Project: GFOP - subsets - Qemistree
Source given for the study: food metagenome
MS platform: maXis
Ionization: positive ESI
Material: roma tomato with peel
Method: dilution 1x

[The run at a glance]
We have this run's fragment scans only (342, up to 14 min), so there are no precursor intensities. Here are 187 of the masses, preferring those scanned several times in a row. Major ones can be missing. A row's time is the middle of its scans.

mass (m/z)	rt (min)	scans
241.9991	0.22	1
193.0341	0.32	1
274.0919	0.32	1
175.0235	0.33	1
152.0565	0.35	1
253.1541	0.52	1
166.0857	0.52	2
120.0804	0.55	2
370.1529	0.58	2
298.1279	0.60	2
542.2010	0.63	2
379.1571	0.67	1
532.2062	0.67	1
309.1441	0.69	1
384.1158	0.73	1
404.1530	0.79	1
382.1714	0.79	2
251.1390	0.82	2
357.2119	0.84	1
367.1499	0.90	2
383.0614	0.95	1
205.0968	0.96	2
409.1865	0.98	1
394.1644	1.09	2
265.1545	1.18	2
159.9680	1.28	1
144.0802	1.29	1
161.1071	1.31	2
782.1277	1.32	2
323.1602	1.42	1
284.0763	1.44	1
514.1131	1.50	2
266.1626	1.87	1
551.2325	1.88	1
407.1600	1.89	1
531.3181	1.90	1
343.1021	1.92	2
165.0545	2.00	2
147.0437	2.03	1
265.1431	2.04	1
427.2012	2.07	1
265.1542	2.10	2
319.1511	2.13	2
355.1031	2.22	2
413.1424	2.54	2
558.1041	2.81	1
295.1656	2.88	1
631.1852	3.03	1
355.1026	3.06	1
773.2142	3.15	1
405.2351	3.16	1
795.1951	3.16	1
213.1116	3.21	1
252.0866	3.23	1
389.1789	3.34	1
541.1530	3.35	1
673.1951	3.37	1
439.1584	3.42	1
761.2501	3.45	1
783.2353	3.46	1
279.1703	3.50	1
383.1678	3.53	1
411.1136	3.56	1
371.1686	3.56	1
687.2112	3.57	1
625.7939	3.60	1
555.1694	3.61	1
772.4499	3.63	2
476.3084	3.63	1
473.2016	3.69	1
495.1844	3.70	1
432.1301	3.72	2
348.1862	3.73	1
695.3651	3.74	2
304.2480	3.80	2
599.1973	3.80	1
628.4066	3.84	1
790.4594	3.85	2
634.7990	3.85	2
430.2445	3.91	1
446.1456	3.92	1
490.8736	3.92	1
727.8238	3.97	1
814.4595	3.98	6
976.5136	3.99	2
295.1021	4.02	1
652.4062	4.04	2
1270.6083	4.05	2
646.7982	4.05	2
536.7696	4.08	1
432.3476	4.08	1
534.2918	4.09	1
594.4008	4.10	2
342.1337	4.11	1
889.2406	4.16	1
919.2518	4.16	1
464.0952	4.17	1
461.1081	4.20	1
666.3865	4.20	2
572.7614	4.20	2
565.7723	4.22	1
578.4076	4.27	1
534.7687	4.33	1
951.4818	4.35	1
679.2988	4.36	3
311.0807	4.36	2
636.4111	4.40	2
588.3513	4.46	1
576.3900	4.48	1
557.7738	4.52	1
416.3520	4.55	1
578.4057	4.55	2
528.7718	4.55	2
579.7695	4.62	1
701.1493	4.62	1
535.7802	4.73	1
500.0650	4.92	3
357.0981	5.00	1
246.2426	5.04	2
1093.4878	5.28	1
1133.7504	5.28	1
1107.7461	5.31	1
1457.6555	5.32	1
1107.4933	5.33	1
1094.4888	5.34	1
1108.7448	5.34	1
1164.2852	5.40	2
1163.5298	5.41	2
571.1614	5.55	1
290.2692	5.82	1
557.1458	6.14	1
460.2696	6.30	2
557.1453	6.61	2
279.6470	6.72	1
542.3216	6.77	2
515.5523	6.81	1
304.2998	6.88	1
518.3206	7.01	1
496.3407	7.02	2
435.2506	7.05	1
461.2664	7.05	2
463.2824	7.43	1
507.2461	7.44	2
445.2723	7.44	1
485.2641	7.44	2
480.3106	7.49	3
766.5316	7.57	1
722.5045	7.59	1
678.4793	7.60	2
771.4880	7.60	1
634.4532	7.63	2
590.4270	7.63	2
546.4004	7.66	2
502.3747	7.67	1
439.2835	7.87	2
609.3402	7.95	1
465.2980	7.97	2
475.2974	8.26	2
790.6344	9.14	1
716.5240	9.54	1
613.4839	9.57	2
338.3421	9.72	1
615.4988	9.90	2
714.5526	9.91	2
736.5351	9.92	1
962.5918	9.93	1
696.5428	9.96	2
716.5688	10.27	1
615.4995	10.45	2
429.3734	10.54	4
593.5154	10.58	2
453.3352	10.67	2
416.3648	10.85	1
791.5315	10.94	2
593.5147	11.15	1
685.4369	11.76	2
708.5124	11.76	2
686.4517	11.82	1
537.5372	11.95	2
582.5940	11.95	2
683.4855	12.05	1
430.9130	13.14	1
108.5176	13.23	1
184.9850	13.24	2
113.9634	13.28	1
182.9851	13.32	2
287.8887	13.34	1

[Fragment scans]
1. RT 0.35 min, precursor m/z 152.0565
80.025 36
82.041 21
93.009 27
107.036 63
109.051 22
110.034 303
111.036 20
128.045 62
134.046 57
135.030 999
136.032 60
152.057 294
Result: [M+H]+, C5H5N5O, Nc1nc(O)c2[nH]cnc2n1, guanine [level 2] Alternative with the same formula: Isoguanine (Nc1nc(=O)[nH]c2nc[nH]c12).
Assigned peaks: 152.057: precursor; 135.030: C5H3N4O+ (NH3 lost); 134.046: C5H4N5+ (H2O lost); 110.034: C4H4N3O+ (CH2N2 lost); 109.051: C4H5N4+ (HNCO lost)

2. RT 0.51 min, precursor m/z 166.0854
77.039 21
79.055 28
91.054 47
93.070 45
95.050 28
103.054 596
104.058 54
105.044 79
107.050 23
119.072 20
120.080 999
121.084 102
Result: Neutral formula C9H11NO2 ([M+H]+); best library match Phenylalanine, SMILES NC(Cc1ccccc1)C(=O)O.
Assigned peaks: 120.080: C8H10N+ phenylalanine immonium; 103.054: C8H7+ (CH5NO2 lost); 95.050: C6H7O+ (C3H5NO lost); 93.070: C7H9+ (*Cc1ccccc1); 91.054: C7H7+ benzyl/tropylium; 79.055: C6H7+ (*c1ccccc1)

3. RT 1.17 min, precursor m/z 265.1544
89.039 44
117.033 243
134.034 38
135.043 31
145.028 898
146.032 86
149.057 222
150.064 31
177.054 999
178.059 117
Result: C14H20N2O3, seen as [M+H]+. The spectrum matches Feruloylputrescine, COc1cc(C=CC(=O)NCCCCN)ccc1O (MSI level 2). Regioisomers cannot be ruled out by MS2.
Assigned peaks: 177.054: C10H9O3+ feruloyl acylium; 145.028: C9H5O2+; 135.043: C8H7O2+ (C6H14N2O lost); 117.033: C8H5O+ (C6H16N2O2 lost); 89.039: C7H5+ (C7H16N2O3 lost)

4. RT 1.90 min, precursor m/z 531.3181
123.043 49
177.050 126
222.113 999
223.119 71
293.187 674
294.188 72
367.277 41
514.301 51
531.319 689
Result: [M+H]+ of C28H42N4O6, probably Kukoamine A, O=C(CCc1ccc(O)c(O)c1)NCCCNCCCCNCCCNC(=O)CCc1ccc(O)c(O)c1. Estimated probability 0.82.
Structure candidates for C28H42N4O6 [M+H]+, most likely first: Kukoamine A, O=C(CCc1ccc(O)c(O)c1)NCCCNCCCCNCCCNC(=O)CCc1ccc(O)c(O)c1: 82%; Kukoamine B, NCCCN(CCCCNCCCNC(=O)CCc1ccc(O)c(O)c1)C(=O)CCc1ccc(O)c(O)c1: 14%; something else: 4%
Assigned peaks: 531.319: precursor; 293.187: C16H25N2O3+ (*CCCCNCCCNC(=O)CCc1ccc(O)c(O)c1); 222.113: C12H16NO3+ (*CCCNC(=O)CCc1ccc(O)c(O)c1); 177.050: C5H9N2O5+; 123.043: C7H7O2+ (*Cc1ccc(O)c(O)c1)

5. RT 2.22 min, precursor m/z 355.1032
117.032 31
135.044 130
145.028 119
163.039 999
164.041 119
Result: [M+H]+, C16H18O9, O=C(C=Cc1ccc(O)c(O)c1)OC1CC(O)(C(=O)O)CC(O)C1O, Chlorogenic Acid [level 2] Could also be Cryptochlorogenic acid (O=C(C=Cc1ccc(O)c(O)c1)OC1C(O)CC(O)(C(=O)O)CC1O).
Assigned peaks: 163.039: C9H7O3+ (C7H12O6 lost); 145.028: C9H5O2+; 135.044: C8H7O2+; 117.032: C8H5O+

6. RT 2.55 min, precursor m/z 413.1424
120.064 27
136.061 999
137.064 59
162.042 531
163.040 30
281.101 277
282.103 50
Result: [M+H]+, C15H20N6O8, c1(NC(=O)NC(C(=O)O)C(C)O)ncnc2c1ncn2C1OC(CO)C(O)C1O, N6-Threonylcarbamoyladenosine [level 2] No standard was run, so an isomer is possible.

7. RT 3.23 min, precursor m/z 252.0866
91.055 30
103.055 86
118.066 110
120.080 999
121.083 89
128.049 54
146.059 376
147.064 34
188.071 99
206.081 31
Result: Tentatively n-carboxyacetyl-d-phenylalanine, O=C(O)CC(=O)NC(Cc1ccccc1)C(=O)O (C12H13NO5, [M+H]+). Estimated probability 0.52.
Structure candidates for C12H13NO5 [M+H]+, most likely first: n-carboxyacetyl-d-phenylalanine, O=C(O)CC(=O)NC(Cc1ccccc1)C(=O)O: 52%; something else: 48%
Assigned peaks: 188.071: C11H10NO2+ (CH2O2 + H2O lost); 146.059: C9H8NO+ (C3H6O4 lost); 128.049: C9H6N+ (C3H8O5 lost); 120.080: C8H10N+ (C4H4O5 lost); 118.066: C8H8N+ (C4H6O5 lost); 103.055: C8H7+ (C4H7NO5 lost)

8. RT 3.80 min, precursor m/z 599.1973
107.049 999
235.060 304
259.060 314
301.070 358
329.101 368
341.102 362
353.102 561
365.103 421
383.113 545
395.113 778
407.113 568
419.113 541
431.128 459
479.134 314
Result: Tentatively Phloretin + C-Hex, C-Hex, O=C(CCc1ccc(O)cc1)c1c(O)c(C2OC(CO)C(O)C(O)C2O)c(O)c(C2OC(CO)C(O)C(O)C2O)c1O (C27H34O15, [M+H]+). Estimated probability 0.52.
Structure candidates for C27H34O15 [M+H]+, most likely first: Phloretin + C-Hex, C-Hex, O=C(CCc1ccc(O)cc1)c1c(O)c(C2OC(CO)C(O)C(O)C2O)c(O)c(C2OC(CO)C(O)C(O)C2O)c1O: 52%; O=C(CCc1cc(C2OC(CO)C(O)C(O)C2O)c(O)c(C2OC(CO)C(O)C(O)C2O)c1)c1c(O)cc(O)cc1O: 3%; something else: 45%
Assigned peaks: 479.134: C26H23O9+; 419.113: C24H19O7+; 341.102: C19H17O6+; 329.101: C18H17O6+; 301.070: C16H13O6+; 259.060: C14H11O5+; 235.060: C12H11O5+; 107.049: C7H7O+

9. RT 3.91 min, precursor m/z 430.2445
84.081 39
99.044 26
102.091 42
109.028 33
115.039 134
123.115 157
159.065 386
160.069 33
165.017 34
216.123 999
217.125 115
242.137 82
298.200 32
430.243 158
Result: [M+H]+ of C21H35NO8, probably COC(=O)CCC(=O)OCCN1C(C)(C)CC(OC(=O)CCC(=O)OC)CC1(C)C. Estimated probability 0.78. Class: Carboxylic acids and derivatives.
Structure candidates for C21H35NO8 [M+H]+, most likely first: COC(=O)CCC(=O)OCCN1C(C)(C)CC(OC(=O)CCC(=O)OC)CC1(C)C: 78%; something else: 22%
Assigned peaks: 430.243: precursor; 242.137: C12H20NO4+ (C9H16O4 lost); 216.123: C10H18NO4+; 159.065: C7H11O4+ (*CCOC(=O)CCC(=O)OC); 123.115: C9H15+; 115.039: C5H7O3+ (*C(=O)CCC(=O)OC); 102.091: C5H12NO+

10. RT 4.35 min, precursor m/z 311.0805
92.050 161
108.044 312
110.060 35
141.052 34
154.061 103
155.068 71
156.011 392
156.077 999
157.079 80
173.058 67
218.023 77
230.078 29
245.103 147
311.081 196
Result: [M+H]+ of C12H14N4O4S, probably Sulfadimethoxine, COc1cc(NS(=O)(=O)c2ccc(N)cc2)nc(OC)n1. Estimated probability 0.79.
Structure candidates for C12H14N4O4S [M+H]+, most likely first: Sulfadimethoxine, COc1cc(NS(=O)(=O)c2ccc(N)cc2)nc(OC)n1: 79%; sulphamoprine, COc1cc(OC)nc(NS(=O)(=O)c2ccc(N)cc2)n1: 9%; Sulfadoxine, COc1ncnc(NS(=O)(=O)c2ccc(N)cc2)c1OC: 5%; something else: 7%
Assigned peaks: 311.081: precursor; 245.103: C12H13N4O2+ (H2O2S lost); 218.023: C6H8N3O4S+ (*S(=O)(=O)Nc1cc(OC)nc(OC)n1); 156.077: C6H10N3O2+ (*Nc1cc(OC)nc(OC)n1); 156.011: C6H6NO2S+ (*S(=O)(=O)c1ccc(N)cc1); 154.061: C6H8N3O2+ (*Nc1cc(OC)nc(OC)n1); 108.044: C6H6NO+; 92.050: C6H6N+ (*c1ccc(N)cc1)

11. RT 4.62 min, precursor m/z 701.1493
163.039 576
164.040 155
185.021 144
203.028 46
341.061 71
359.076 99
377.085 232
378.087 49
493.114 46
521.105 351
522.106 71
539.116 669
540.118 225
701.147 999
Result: Tentatively 3,4,5-tricaffeoylquinic acid, O=C(C=Cc1ccc(O)c(O)c1)OC1CC(O)(C(=O)O)CC(OC(=O)C=Cc2ccc(O)c(O)c2)C1OC(=O)C=Cc1ccc(O)c(O)c1 (C34H30O15, [M+Na]+). Estimated probability 0.52.
Structure candidates for C34H30O15 [M+Na]+, most likely first: 3,4,5-tricaffeoylquinic acid, O=C(C=Cc1ccc(O)c(O)c1)OC1CC(O)(C(=O)O)CC(OC(=O)C=Cc2ccc(O)c(O)c2)C1OC(=O)C=Cc1ccc(O)c(O)c1: 52%; 1,3,5-Tricaffeoylquinic acid, O=C(C=Cc1ccc(O)c(O)c1)OC1CC(OC(=O)C=Cc2ccc(O)c(O)c2)(C(=O)O)CC(OC(=O)C=Cc2ccc(O)c(O)c2)C1O: 11%; O=C(C=Cc1ccc(O)c(O)c1)OC1CC(OC(=O)C=Cc2ccc(O)c(O)c2)(C(=O)O)CC(O)C1OC(=O)C=Cc1ccc(O)c(O)c1: 5%; O=C(C=Cc1ccc(O)c(O)c1)OC1CCC(O)(C(=O)O)C(OC(=O)C=Cc2ccc(O)c(O)c2)C1OC(=O)C=Cc1ccc(O)c(O)c1: 5%; something else: 27%
Assigned peaks: 701.147: precursor; 185.021: C9H6NaO3+; 163.039: C9H7O3+

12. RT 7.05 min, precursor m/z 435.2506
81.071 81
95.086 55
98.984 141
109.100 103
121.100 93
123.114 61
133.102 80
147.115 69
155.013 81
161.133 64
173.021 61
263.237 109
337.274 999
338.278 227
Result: A weak lead: LPA 18:2, C21H39O7P, [M+H]+. Estimated probability 0.57.
Assigned peaks: 337.274: C21H37O3+ (H3PO4 lost); 263.237: C18H31O+ (C3H9O6P lost); 173.021: C3H10O6P+; 161.133: C12H17+; 133.102: C10H13+; 121.100: C9H13+; 109.100: C8H13+; 98.984: H4O4P+; 95.086: C7H11+; 81.071: C6H9+

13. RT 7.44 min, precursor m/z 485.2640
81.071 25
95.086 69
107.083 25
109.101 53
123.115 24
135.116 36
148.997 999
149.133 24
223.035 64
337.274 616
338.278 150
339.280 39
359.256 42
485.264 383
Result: Tentatively CCCCCC=CCC=CCCCCCCCC(=O)OCC(O)COP(=O)(O)OCC or a related isomer (C23H43O7P, [M+Na]+). Estimated probability 0.52. Class: Glycerophospholipids.
Structure candidates for C23H43O7P [M+Na]+, most likely first: CCCCCC=CCC=CCCCCCCCC(=O)OCC(O)COP(=O)(O)OCC: 35%; CCCCCC=CCC=CCCCCCCCC(=O)OCC(O)COP(=O)(OC)OC (in silico): 7%; something else: 58%
Assigned peaks: 485.264: precursor; 359.256: C21H36NaO3+ (C2H7O4P lost); 337.274: C21H37O3+ (C2H6NaO4P lost); 148.997: C2H7NaO4P+; 109.101: C8H13+; 95.086: C7H11+

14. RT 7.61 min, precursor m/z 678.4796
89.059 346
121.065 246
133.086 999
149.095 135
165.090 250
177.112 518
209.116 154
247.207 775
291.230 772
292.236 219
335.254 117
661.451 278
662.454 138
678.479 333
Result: Tentatively CCCCCCCCCc1ccc(OCCOCCOCCOCCOCCOCCOCCOCCOCCOCCO)cc1 or a related isomer (C35H64O11, [M+NH4]+). Estimated probability 0.51.
Structure candidates for C35H64O11 [M+NH4]+, most likely first: CCCCCCCCCc1ccc(OCCOCCOCCOCCOCCOCCOCCOCCOCCOCCO)cc1: 27%; CCCCCCC(C)(C)c1ccc(OCCOCCOCCOCCOCCOCCOCCOCCOCCOCCO)cc1: 16%; CC(C)CC(C)CC(C)c1ccc(OCCOCCOCCOCCOCCOCCOCCOCCOCCOCCO)cc1: 4%; something else: 53%
Assigned peaks: 678.479: precursor; 661.451: C35H65O11+ (NH3 lost); 291.230: C19H31O2+; 247.207: C17H27O+; 209.116: C12H17O3+; 177.112: C8H17O4+; 165.090: C10H13O2+; 149.095: C10H13O+; 133.086: C6H13O3+; 121.065: C8H9O+; 89.059: C4H9O2+

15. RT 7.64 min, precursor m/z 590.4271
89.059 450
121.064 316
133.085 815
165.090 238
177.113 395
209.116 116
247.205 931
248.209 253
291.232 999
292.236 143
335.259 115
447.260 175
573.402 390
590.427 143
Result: Tentatively CCCCCCCCCc1ccc(OCCOCCOCCOCCOCCOCCOCCOCCO)cc1 or a related isomer (C31H56O9, [M+NH4]+). Estimated probability 0.52.
Structure candidates for C31H56O9 [M+NH4]+, most likely first: CCCCCCC(C)(C)c1ccc(OCCOCCOCCOCCOCCOCCOCCOCCO)cc1: 19%; CCCCCCCCCc1ccc(OCCOCCOCCOCCOCCOCCOCCOCCO)cc1: 19%; something else: 62%
Assigned peaks: 590.427: precursor; 573.402: C31H57O9+ (NH3 lost); 447.260: C22H39O9+ (C9H21N lost); 291.232: C19H31O2+; 247.205: C17H27O+; 209.116: C12H17O3+; 165.090: C10H13O2+; 121.064: C8H9O+

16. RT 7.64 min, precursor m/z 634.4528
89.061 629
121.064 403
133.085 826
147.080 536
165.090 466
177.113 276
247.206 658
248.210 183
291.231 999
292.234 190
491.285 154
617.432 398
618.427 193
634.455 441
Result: Formula C33H60O10, ion [M+NH4]+. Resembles Nonoxynol-9 (CCCCCCCCCc1ccc(OCCOCCOCCOCCOCCOCCOCCOCCOCCO)cc1) but not peak for peak; possibly an isomer.
Assigned peaks: 634.455: precursor; 491.285: C24H43O10+ (C9H21N lost); 291.231: C19H31O2+; 247.206: C17H27O+; 177.113: C8H17O4+; 165.090: C10H13O2+; 147.080: C10H11O+; 133.085: C6H13O3+; 121.064: C8H9O+; 89.061: C4H9O2+

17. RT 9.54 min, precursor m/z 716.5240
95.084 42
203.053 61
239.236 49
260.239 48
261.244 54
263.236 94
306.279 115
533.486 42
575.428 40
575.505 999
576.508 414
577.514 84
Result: Fragments are those of a phosphatidylethanolamine. Mass fits PE 34:2, C39H74NO8P, as [M+H]+. Sum composition; the individual chains are not resolved.
Assigned peaks: 575.505: C37H67O4+ (C2H8NO4P lost); 306.279: C20H36NO+; 263.236: C18H31O+; 239.236: C16H31O+; 95.084: C7H11+

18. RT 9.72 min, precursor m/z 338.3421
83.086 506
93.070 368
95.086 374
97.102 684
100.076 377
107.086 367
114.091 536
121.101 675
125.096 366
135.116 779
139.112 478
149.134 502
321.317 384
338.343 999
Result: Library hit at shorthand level: FA 22:1 amide | C22H43NO | [M+H]+. Double-bond position and branching are not determined.
Assigned peaks: 338.343: precursor; 139.112: C9H15O+ (C13H29N lost); 135.116: C10H15+; 125.096: C8H13O+; 121.101: C9H13+; 114.091: C6H12NO+; 107.086: C8H11+; 100.076: C5H10NO+; 97.102: C7H13+; 95.086: C7H11+; 93.070: C7H9+; 83.086: C6H11+

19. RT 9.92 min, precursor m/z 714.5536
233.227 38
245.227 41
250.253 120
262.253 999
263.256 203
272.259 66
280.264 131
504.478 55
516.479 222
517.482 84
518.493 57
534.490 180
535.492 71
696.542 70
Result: A weak lead: HexCer 34:2;O3, C40H75NO9, [M+H]+. Estimated probability 0.53.
Assigned peaks: 696.542: C40H74NO8+ (H2O lost); 534.490: C34H64NO3+ (C6H12O6 lost); 518.493: C34H64NO2+ (C6H12O7 lost); 516.479: C34H62NO2+ (C6H14O7 lost); 504.478: C33H62NO2+; 280.264: C18H34NO+; 272.259: C16H34NO2+; 262.253: C18H32N+; 250.253: C17H32N+; 245.227: C18H29+

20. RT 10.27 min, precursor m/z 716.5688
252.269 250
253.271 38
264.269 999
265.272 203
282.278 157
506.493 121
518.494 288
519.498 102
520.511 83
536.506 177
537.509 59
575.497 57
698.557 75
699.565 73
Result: Likely the lipid HexCer 34:1;O3 (C40H77NO9, [M+H]+). Estimated probability 0.71.
Assigned peaks: 698.557: C40H76NO8+ (H2O lost); 536.506: C34H66NO3+ (C6H12O6 lost); 520.511: C34H66NO2+ (C6H12O7 lost); 518.494: C34H64NO2+ (C6H14O7 lost); 506.493: C33H64NO2+; 282.278: C18H36NO+; 264.269: C18H34N+; 252.269: C17H34N+

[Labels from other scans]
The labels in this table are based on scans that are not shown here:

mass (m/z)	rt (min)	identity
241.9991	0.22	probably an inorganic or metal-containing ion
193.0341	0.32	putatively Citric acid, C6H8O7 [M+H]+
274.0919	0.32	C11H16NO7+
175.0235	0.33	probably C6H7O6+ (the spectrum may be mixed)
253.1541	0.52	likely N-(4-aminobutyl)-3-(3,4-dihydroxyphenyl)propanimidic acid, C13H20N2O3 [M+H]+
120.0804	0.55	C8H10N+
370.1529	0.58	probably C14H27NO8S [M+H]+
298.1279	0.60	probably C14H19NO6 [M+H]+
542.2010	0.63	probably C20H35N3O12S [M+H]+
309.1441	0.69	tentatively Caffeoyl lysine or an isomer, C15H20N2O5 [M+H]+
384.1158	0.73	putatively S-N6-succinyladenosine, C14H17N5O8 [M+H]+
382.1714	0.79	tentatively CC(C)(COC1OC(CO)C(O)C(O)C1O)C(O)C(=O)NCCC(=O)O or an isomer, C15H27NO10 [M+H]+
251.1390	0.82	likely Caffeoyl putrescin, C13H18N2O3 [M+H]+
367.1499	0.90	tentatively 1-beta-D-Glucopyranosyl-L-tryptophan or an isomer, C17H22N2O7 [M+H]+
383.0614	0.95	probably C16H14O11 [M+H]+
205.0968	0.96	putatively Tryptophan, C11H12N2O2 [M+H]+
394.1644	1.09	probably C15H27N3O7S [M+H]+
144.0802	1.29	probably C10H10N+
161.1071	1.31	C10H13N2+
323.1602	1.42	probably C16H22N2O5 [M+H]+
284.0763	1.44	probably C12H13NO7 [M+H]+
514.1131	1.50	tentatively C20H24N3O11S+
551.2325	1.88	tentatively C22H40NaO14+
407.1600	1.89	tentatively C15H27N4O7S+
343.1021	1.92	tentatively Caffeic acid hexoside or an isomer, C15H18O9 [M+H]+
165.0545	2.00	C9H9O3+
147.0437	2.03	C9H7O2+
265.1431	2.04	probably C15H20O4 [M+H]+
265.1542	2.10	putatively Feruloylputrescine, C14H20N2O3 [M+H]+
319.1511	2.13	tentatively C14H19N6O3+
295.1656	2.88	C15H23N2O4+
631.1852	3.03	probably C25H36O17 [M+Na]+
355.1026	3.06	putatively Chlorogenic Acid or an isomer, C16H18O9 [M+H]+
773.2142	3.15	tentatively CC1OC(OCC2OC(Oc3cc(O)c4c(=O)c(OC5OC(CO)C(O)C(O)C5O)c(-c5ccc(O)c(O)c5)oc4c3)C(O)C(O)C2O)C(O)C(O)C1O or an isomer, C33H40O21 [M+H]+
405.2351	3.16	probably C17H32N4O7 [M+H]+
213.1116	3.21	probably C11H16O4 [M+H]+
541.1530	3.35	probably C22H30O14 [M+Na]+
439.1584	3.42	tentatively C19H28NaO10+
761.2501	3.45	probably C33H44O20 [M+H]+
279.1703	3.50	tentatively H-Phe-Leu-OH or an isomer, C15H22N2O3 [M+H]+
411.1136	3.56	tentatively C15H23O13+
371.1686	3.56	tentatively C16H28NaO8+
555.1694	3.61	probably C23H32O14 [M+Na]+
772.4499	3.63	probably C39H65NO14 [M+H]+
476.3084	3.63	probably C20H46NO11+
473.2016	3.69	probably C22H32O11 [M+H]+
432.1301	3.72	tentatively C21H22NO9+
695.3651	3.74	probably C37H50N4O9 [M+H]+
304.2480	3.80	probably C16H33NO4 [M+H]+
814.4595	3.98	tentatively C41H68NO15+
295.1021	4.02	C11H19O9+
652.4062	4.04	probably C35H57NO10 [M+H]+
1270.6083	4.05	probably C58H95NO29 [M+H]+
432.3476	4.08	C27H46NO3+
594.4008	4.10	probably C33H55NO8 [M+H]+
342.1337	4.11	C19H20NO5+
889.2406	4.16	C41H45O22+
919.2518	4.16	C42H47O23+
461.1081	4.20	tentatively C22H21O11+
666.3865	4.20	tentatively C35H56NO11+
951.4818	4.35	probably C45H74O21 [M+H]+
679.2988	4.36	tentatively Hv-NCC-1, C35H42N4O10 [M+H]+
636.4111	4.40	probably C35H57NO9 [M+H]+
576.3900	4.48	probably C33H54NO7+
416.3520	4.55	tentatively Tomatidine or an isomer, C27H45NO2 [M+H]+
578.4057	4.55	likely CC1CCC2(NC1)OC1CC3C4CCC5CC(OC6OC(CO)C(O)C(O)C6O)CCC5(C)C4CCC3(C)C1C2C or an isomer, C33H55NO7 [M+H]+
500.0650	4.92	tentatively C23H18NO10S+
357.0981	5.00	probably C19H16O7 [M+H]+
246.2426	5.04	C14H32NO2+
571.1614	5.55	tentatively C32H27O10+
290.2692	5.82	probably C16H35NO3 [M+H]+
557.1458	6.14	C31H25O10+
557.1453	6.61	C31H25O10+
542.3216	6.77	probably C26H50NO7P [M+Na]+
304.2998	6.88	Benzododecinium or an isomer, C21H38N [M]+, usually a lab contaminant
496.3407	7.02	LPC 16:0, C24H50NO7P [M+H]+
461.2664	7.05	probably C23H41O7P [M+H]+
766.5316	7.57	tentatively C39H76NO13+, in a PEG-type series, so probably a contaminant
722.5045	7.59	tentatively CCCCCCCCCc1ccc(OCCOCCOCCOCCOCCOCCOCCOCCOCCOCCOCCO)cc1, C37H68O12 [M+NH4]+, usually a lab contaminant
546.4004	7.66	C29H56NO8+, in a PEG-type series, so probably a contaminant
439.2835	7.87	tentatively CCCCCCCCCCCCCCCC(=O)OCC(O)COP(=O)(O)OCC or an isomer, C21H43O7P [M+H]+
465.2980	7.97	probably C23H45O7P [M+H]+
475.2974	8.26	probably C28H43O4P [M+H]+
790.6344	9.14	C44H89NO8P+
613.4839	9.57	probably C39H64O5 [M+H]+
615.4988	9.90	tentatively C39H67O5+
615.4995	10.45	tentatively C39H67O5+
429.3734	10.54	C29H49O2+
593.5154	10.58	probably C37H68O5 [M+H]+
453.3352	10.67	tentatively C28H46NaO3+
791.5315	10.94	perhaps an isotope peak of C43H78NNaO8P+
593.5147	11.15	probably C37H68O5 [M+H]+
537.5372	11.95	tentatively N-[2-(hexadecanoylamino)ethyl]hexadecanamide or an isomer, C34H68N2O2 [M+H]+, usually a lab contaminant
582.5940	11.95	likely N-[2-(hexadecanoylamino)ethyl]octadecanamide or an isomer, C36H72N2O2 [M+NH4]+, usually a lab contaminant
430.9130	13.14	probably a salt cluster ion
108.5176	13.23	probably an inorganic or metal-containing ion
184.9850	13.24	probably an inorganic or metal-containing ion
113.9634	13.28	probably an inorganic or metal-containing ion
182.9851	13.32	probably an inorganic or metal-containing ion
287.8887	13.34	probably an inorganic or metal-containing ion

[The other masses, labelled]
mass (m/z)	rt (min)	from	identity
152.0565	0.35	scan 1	putatively guanine or an isomer, C5H5N5O [M+H]+
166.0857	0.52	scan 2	putatively Phenylalanine, C9H11NO2 [M+H]+
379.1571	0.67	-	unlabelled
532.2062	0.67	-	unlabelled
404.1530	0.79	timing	probably [M+Na]+ of the molecule that gives 382.1714 (C15H27NO10)
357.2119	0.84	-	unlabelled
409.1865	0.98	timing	probably [2M+H]+ of the molecule that gives 205.0968 (putatively Tryptophan)
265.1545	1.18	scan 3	putatively Feruloylputrescine, C14H20N2O3 [M+H]+
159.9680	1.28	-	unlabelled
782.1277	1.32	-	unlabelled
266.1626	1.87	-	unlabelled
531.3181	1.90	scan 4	likely Kukoamine A, C28H42N4O6 [M+H]+
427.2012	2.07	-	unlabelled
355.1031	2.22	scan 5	putatively Chlorogenic Acid or an isomer, C16H18O9 [M+H]+
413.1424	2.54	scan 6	putatively N6-Threonylcarbamoyladenosine, C15H20N6O8 [M+H]+
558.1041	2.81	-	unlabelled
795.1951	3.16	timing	probably [M+Na]+ of the molecule that gives 773.2142 (C33H40O21)
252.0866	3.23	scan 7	tentatively n-carboxyacetyl-d-phenylalanine, C12H13NO5 [M+H]+
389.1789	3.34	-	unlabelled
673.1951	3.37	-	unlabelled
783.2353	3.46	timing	probably [M+Na]+ of the molecule that gives 761.2501 (C33H44O20)
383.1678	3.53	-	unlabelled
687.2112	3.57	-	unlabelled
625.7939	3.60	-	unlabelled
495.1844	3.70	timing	probably [M+Na]+ of the molecule that gives 473.2016 (C22H32O11)
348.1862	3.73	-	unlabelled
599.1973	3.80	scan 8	tentatively Phloretin + C-Hex, C-Hex, C27H34O15 [M+H]+
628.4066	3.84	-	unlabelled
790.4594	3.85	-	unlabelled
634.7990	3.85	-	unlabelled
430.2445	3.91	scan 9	likely COC(=O)CCC(=O)OCCN1C(C)(C)CC(OC(=O)CCC(=O)OC)CC1(C)C, C21H35NO8 [M+H]+, usually a lab contaminant
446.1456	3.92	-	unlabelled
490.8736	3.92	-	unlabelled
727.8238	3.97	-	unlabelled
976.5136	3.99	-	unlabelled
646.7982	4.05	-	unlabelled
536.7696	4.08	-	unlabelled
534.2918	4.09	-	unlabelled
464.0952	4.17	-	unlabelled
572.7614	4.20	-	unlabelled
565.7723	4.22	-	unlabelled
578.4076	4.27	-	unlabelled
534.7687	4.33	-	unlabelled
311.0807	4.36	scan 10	likely Sulfadimethoxine, C12H14N4O4S [M+H]+, often an added standard
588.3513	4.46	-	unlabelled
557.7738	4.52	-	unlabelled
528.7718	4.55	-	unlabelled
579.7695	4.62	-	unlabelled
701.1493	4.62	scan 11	tentatively 3,4,5-tricaffeoylquinic acid, C34H30O15 [M+Na]+
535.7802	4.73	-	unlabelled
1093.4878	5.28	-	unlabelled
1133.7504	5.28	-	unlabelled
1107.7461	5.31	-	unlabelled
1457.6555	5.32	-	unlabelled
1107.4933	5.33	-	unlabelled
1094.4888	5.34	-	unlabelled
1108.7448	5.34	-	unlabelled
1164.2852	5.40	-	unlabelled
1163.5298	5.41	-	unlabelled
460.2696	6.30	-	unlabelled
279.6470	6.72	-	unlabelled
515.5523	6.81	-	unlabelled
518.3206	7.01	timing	probably [M+Na]+ of the molecule that gives 496.3407 (LPC 16:0)
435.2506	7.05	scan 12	tentatively LPA 18:2, C21H39O7P [M+H]+
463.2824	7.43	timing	probably [M+H]+ of the molecule that gives 485.2641 (tentatively CCCCCC=CCC=CCCCCCCCC(=O)OCC(O)COP(=O)(O)OCC or an isomer)
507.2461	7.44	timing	probably [M+2Na-H]+ of the molecule that gives 485.2641 (tentatively CCCCCC=CCC=CCCCCCCCC(=O)OCC(O)COP(=O)(O)OCC or an isomer)
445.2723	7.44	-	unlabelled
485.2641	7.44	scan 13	tentatively CCCCCC=CCC=CCCCCCCCC(=O)OCC(O)COP(=O)(O)OCC or an isomer, C23H43O7P [M+Na]+
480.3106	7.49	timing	probably [M+NH4]+ of the molecule that gives 485.2641 (tentatively CCCCCC=CCC=CCCCCCCCC(=O)OCC(O)COP(=O)(O)OCC or an isomer)
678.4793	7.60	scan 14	tentatively CCCCCCCCCc1ccc(OCCOCCOCCOCCOCCOCCOCCOCCOCCOCCO)cc1 or an isomer, C35H64O11 [M+NH4]+, usually a lab contaminant
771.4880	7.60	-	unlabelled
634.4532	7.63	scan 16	tentatively Nonoxynol-9 or an isomer, C33H60O10 [M+NH4]+, usually a lab contaminant
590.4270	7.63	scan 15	tentatively CCCCCCCCCc1ccc(OCCOCCOCCOCCOCCOCCOCCOCCO)cc1 or an isomer, C31H56O9 [M+NH4]+, usually a lab contaminant
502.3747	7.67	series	likely an ethoxylated polymer, one of a series 44.026 Da apart in neutral mass
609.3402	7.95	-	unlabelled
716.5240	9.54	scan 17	PE 34:2, C39H74NO8P [M+H]+
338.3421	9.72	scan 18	putatively FA 22:1 amide, C22H43NO [M+H]+, usually a lab contaminant
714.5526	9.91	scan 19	tentatively HexCer 34:2;O3, C40H75NO9 [M+H]+
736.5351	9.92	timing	probably [M+Na]+ of the molecule that gives 714.5526 (tentatively HexCer 34:2;O3)
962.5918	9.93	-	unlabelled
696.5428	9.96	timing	probably [M+H-H2O]+ of the molecule that gives 714.5526 (tentatively HexCer 34:2;O3)
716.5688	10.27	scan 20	likely HexCer 34:1;O3, C40H77NO9 [M+H]+
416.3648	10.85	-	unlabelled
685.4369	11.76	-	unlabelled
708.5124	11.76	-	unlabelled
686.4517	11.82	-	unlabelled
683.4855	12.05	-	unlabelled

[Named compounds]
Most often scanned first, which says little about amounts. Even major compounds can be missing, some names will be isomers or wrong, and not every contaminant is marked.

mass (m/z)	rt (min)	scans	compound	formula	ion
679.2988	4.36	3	tentatively Hv-NCC-1	C35H42N4O10	[M+H]+
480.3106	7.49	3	tentatively CCCCCC=CCC=CCCCCCCCC(=O)OCC(O)COP(=O)(O)OCC or an isomer	C23H43O7P	probably [M+NH4]+
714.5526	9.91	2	tentatively HexCer 34:2;O3	C40H75NO9	[M+H]+
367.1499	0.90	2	tentatively 1-beta-D-Glucopyranosyl-L-tryptophan or an isomer	C17H22N2O7	[M+H]+
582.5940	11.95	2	likely N-[2-(hexadecanoylamino)ethyl]octadecanamide or an isomer, usually a lab contaminant	C36H72N2O2	[M+NH4]+
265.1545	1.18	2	putatively Feruloylputrescine	C14H20N2O3	[M+H]+
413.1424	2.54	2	putatively N6-Threonylcarbamoyladenosine	C15H20N6O8	[M+H]+
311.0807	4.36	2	likely Sulfadimethoxine, often an added standard	C12H14N4O4S	[M+H]+
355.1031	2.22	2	putatively Chlorogenic Acid or an isomer	C16H18O9	[M+H]+
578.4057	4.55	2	likely CC1CCC2(NC1)OC1CC3C4CCC5CC(OC6OC(CO)C(O)C(O)C6O)CCC5(C)C4CCC3(C)C1C2C or an isomer	C33H55NO7	[M+H]+
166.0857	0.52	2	putatively Phenylalanine	C9H11NO2	[M+H]+
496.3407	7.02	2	LPC 16:0	C24H50NO7P	[M+H]+
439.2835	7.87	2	tentatively CCCCCCCCCCCCCCCC(=O)OCC(O)COP(=O)(O)OCC or an isomer	C21H43O7P	[M+H]+
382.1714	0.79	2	tentatively CC(C)(COC1OC(CO)C(O)C(O)C1O)C(O)C(=O)NCCC(=O)O or an isomer	C15H27NO10	[M+H]+
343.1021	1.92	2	tentatively Caffeic acid hexoside or an isomer	C15H18O9	[M+H]+
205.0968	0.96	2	putatively Tryptophan	C11H12N2O2	[M+H]+
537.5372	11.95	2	tentatively N-[2-(hexadecanoylamino)ethyl]hexadecanamide or an isomer, usually a lab contaminant	C34H68N2O2	[M+H]+
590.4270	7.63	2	tentatively CCCCCCCCCc1ccc(OCCOCCOCCOCCOCCOCCOCCOCCO)cc1 or an isomer, usually a lab contaminant	C31H56O9	[M+NH4]+
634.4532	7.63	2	tentatively Nonoxynol-9 or an isomer, usually a lab contaminant	C33H60O10	[M+NH4]+
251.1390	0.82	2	likely Caffeoyl putrescin	C13H18N2O3	[M+H]+
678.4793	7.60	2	tentatively CCCCCCCCCc1ccc(OCCOCCOCCOCCOCCOCCOCCOCCOCCOCCO)cc1 or an isomer, usually a lab contaminant	C35H64O11	[M+NH4]+
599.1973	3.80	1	tentatively Phloretin + C-Hex, C-Hex	C27H34O15	[M+H]+
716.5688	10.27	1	likely HexCer 34:1;O3	C40H77NO9	[M+H]+
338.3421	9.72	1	putatively FA 22:1 amide, usually a lab contaminant	C22H43NO	[M+H]+
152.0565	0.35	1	putatively guanine or an isomer	C5H5N5O	[M+H]+
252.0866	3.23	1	tentatively n-carboxyacetyl-d-phenylalanine	C12H13NO5	[M+H]+
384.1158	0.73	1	putatively S-N6-succinyladenosine	C14H17N5O8	[M+H]+
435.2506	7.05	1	tentatively LPA 18:2	C21H39O7P	[M+H]+
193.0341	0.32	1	putatively Citric acid	C6H8O7	[M+H]+
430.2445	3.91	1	likely COC(=O)CCC(=O)OCCN1C(C)(C)CC(OC(=O)CCC(=O)OC)CC1(C)C, usually a lab contaminant	C21H35NO8	[M+H]+
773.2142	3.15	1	tentatively CC1OC(OCC2OC(Oc3cc(O)c4c(=O)c(OC5OC(CO)C(O)C(O)C5O)c(-c5ccc(O)c(O)c5)oc4c3)C(O)C(O)C2O)C(O)C(O)C1O or an isomer	C33H40O21	[M+H]+
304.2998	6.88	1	Benzododecinium or an isomer, usually a lab contaminant	C21H38N	[M]+
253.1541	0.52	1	likely N-(4-aminobutyl)-3-(3,4-dihydroxyphenyl)propanimidic acid	C13H20N2O3	[M+H]+
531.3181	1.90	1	likely Kukoamine A	C28H42N4O6	[M+H]+
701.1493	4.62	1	tentatively 3,4,5-tricaffeoylquinic acid	C34H30O15	[M+Na]+
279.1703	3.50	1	tentatively H-Phe-Leu-OH or an isomer	C15H22N2O3	[M+H]+
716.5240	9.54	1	PE 34:2	C39H74NO8P	[M+H]+
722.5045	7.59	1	tentatively CCCCCCCCCc1ccc(OCCOCCOCCOCCOCCOCCOCCOCCOCCOCCOCCO)cc1, usually a lab contaminant	C37H68O12	[M+NH4]+
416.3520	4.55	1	tentatively Tomatidine or an isomer	C27H45NO2	[M+H]+
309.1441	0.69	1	tentatively Caffeoyl lysine or an isomer	C15H20N2O5	[M+H]+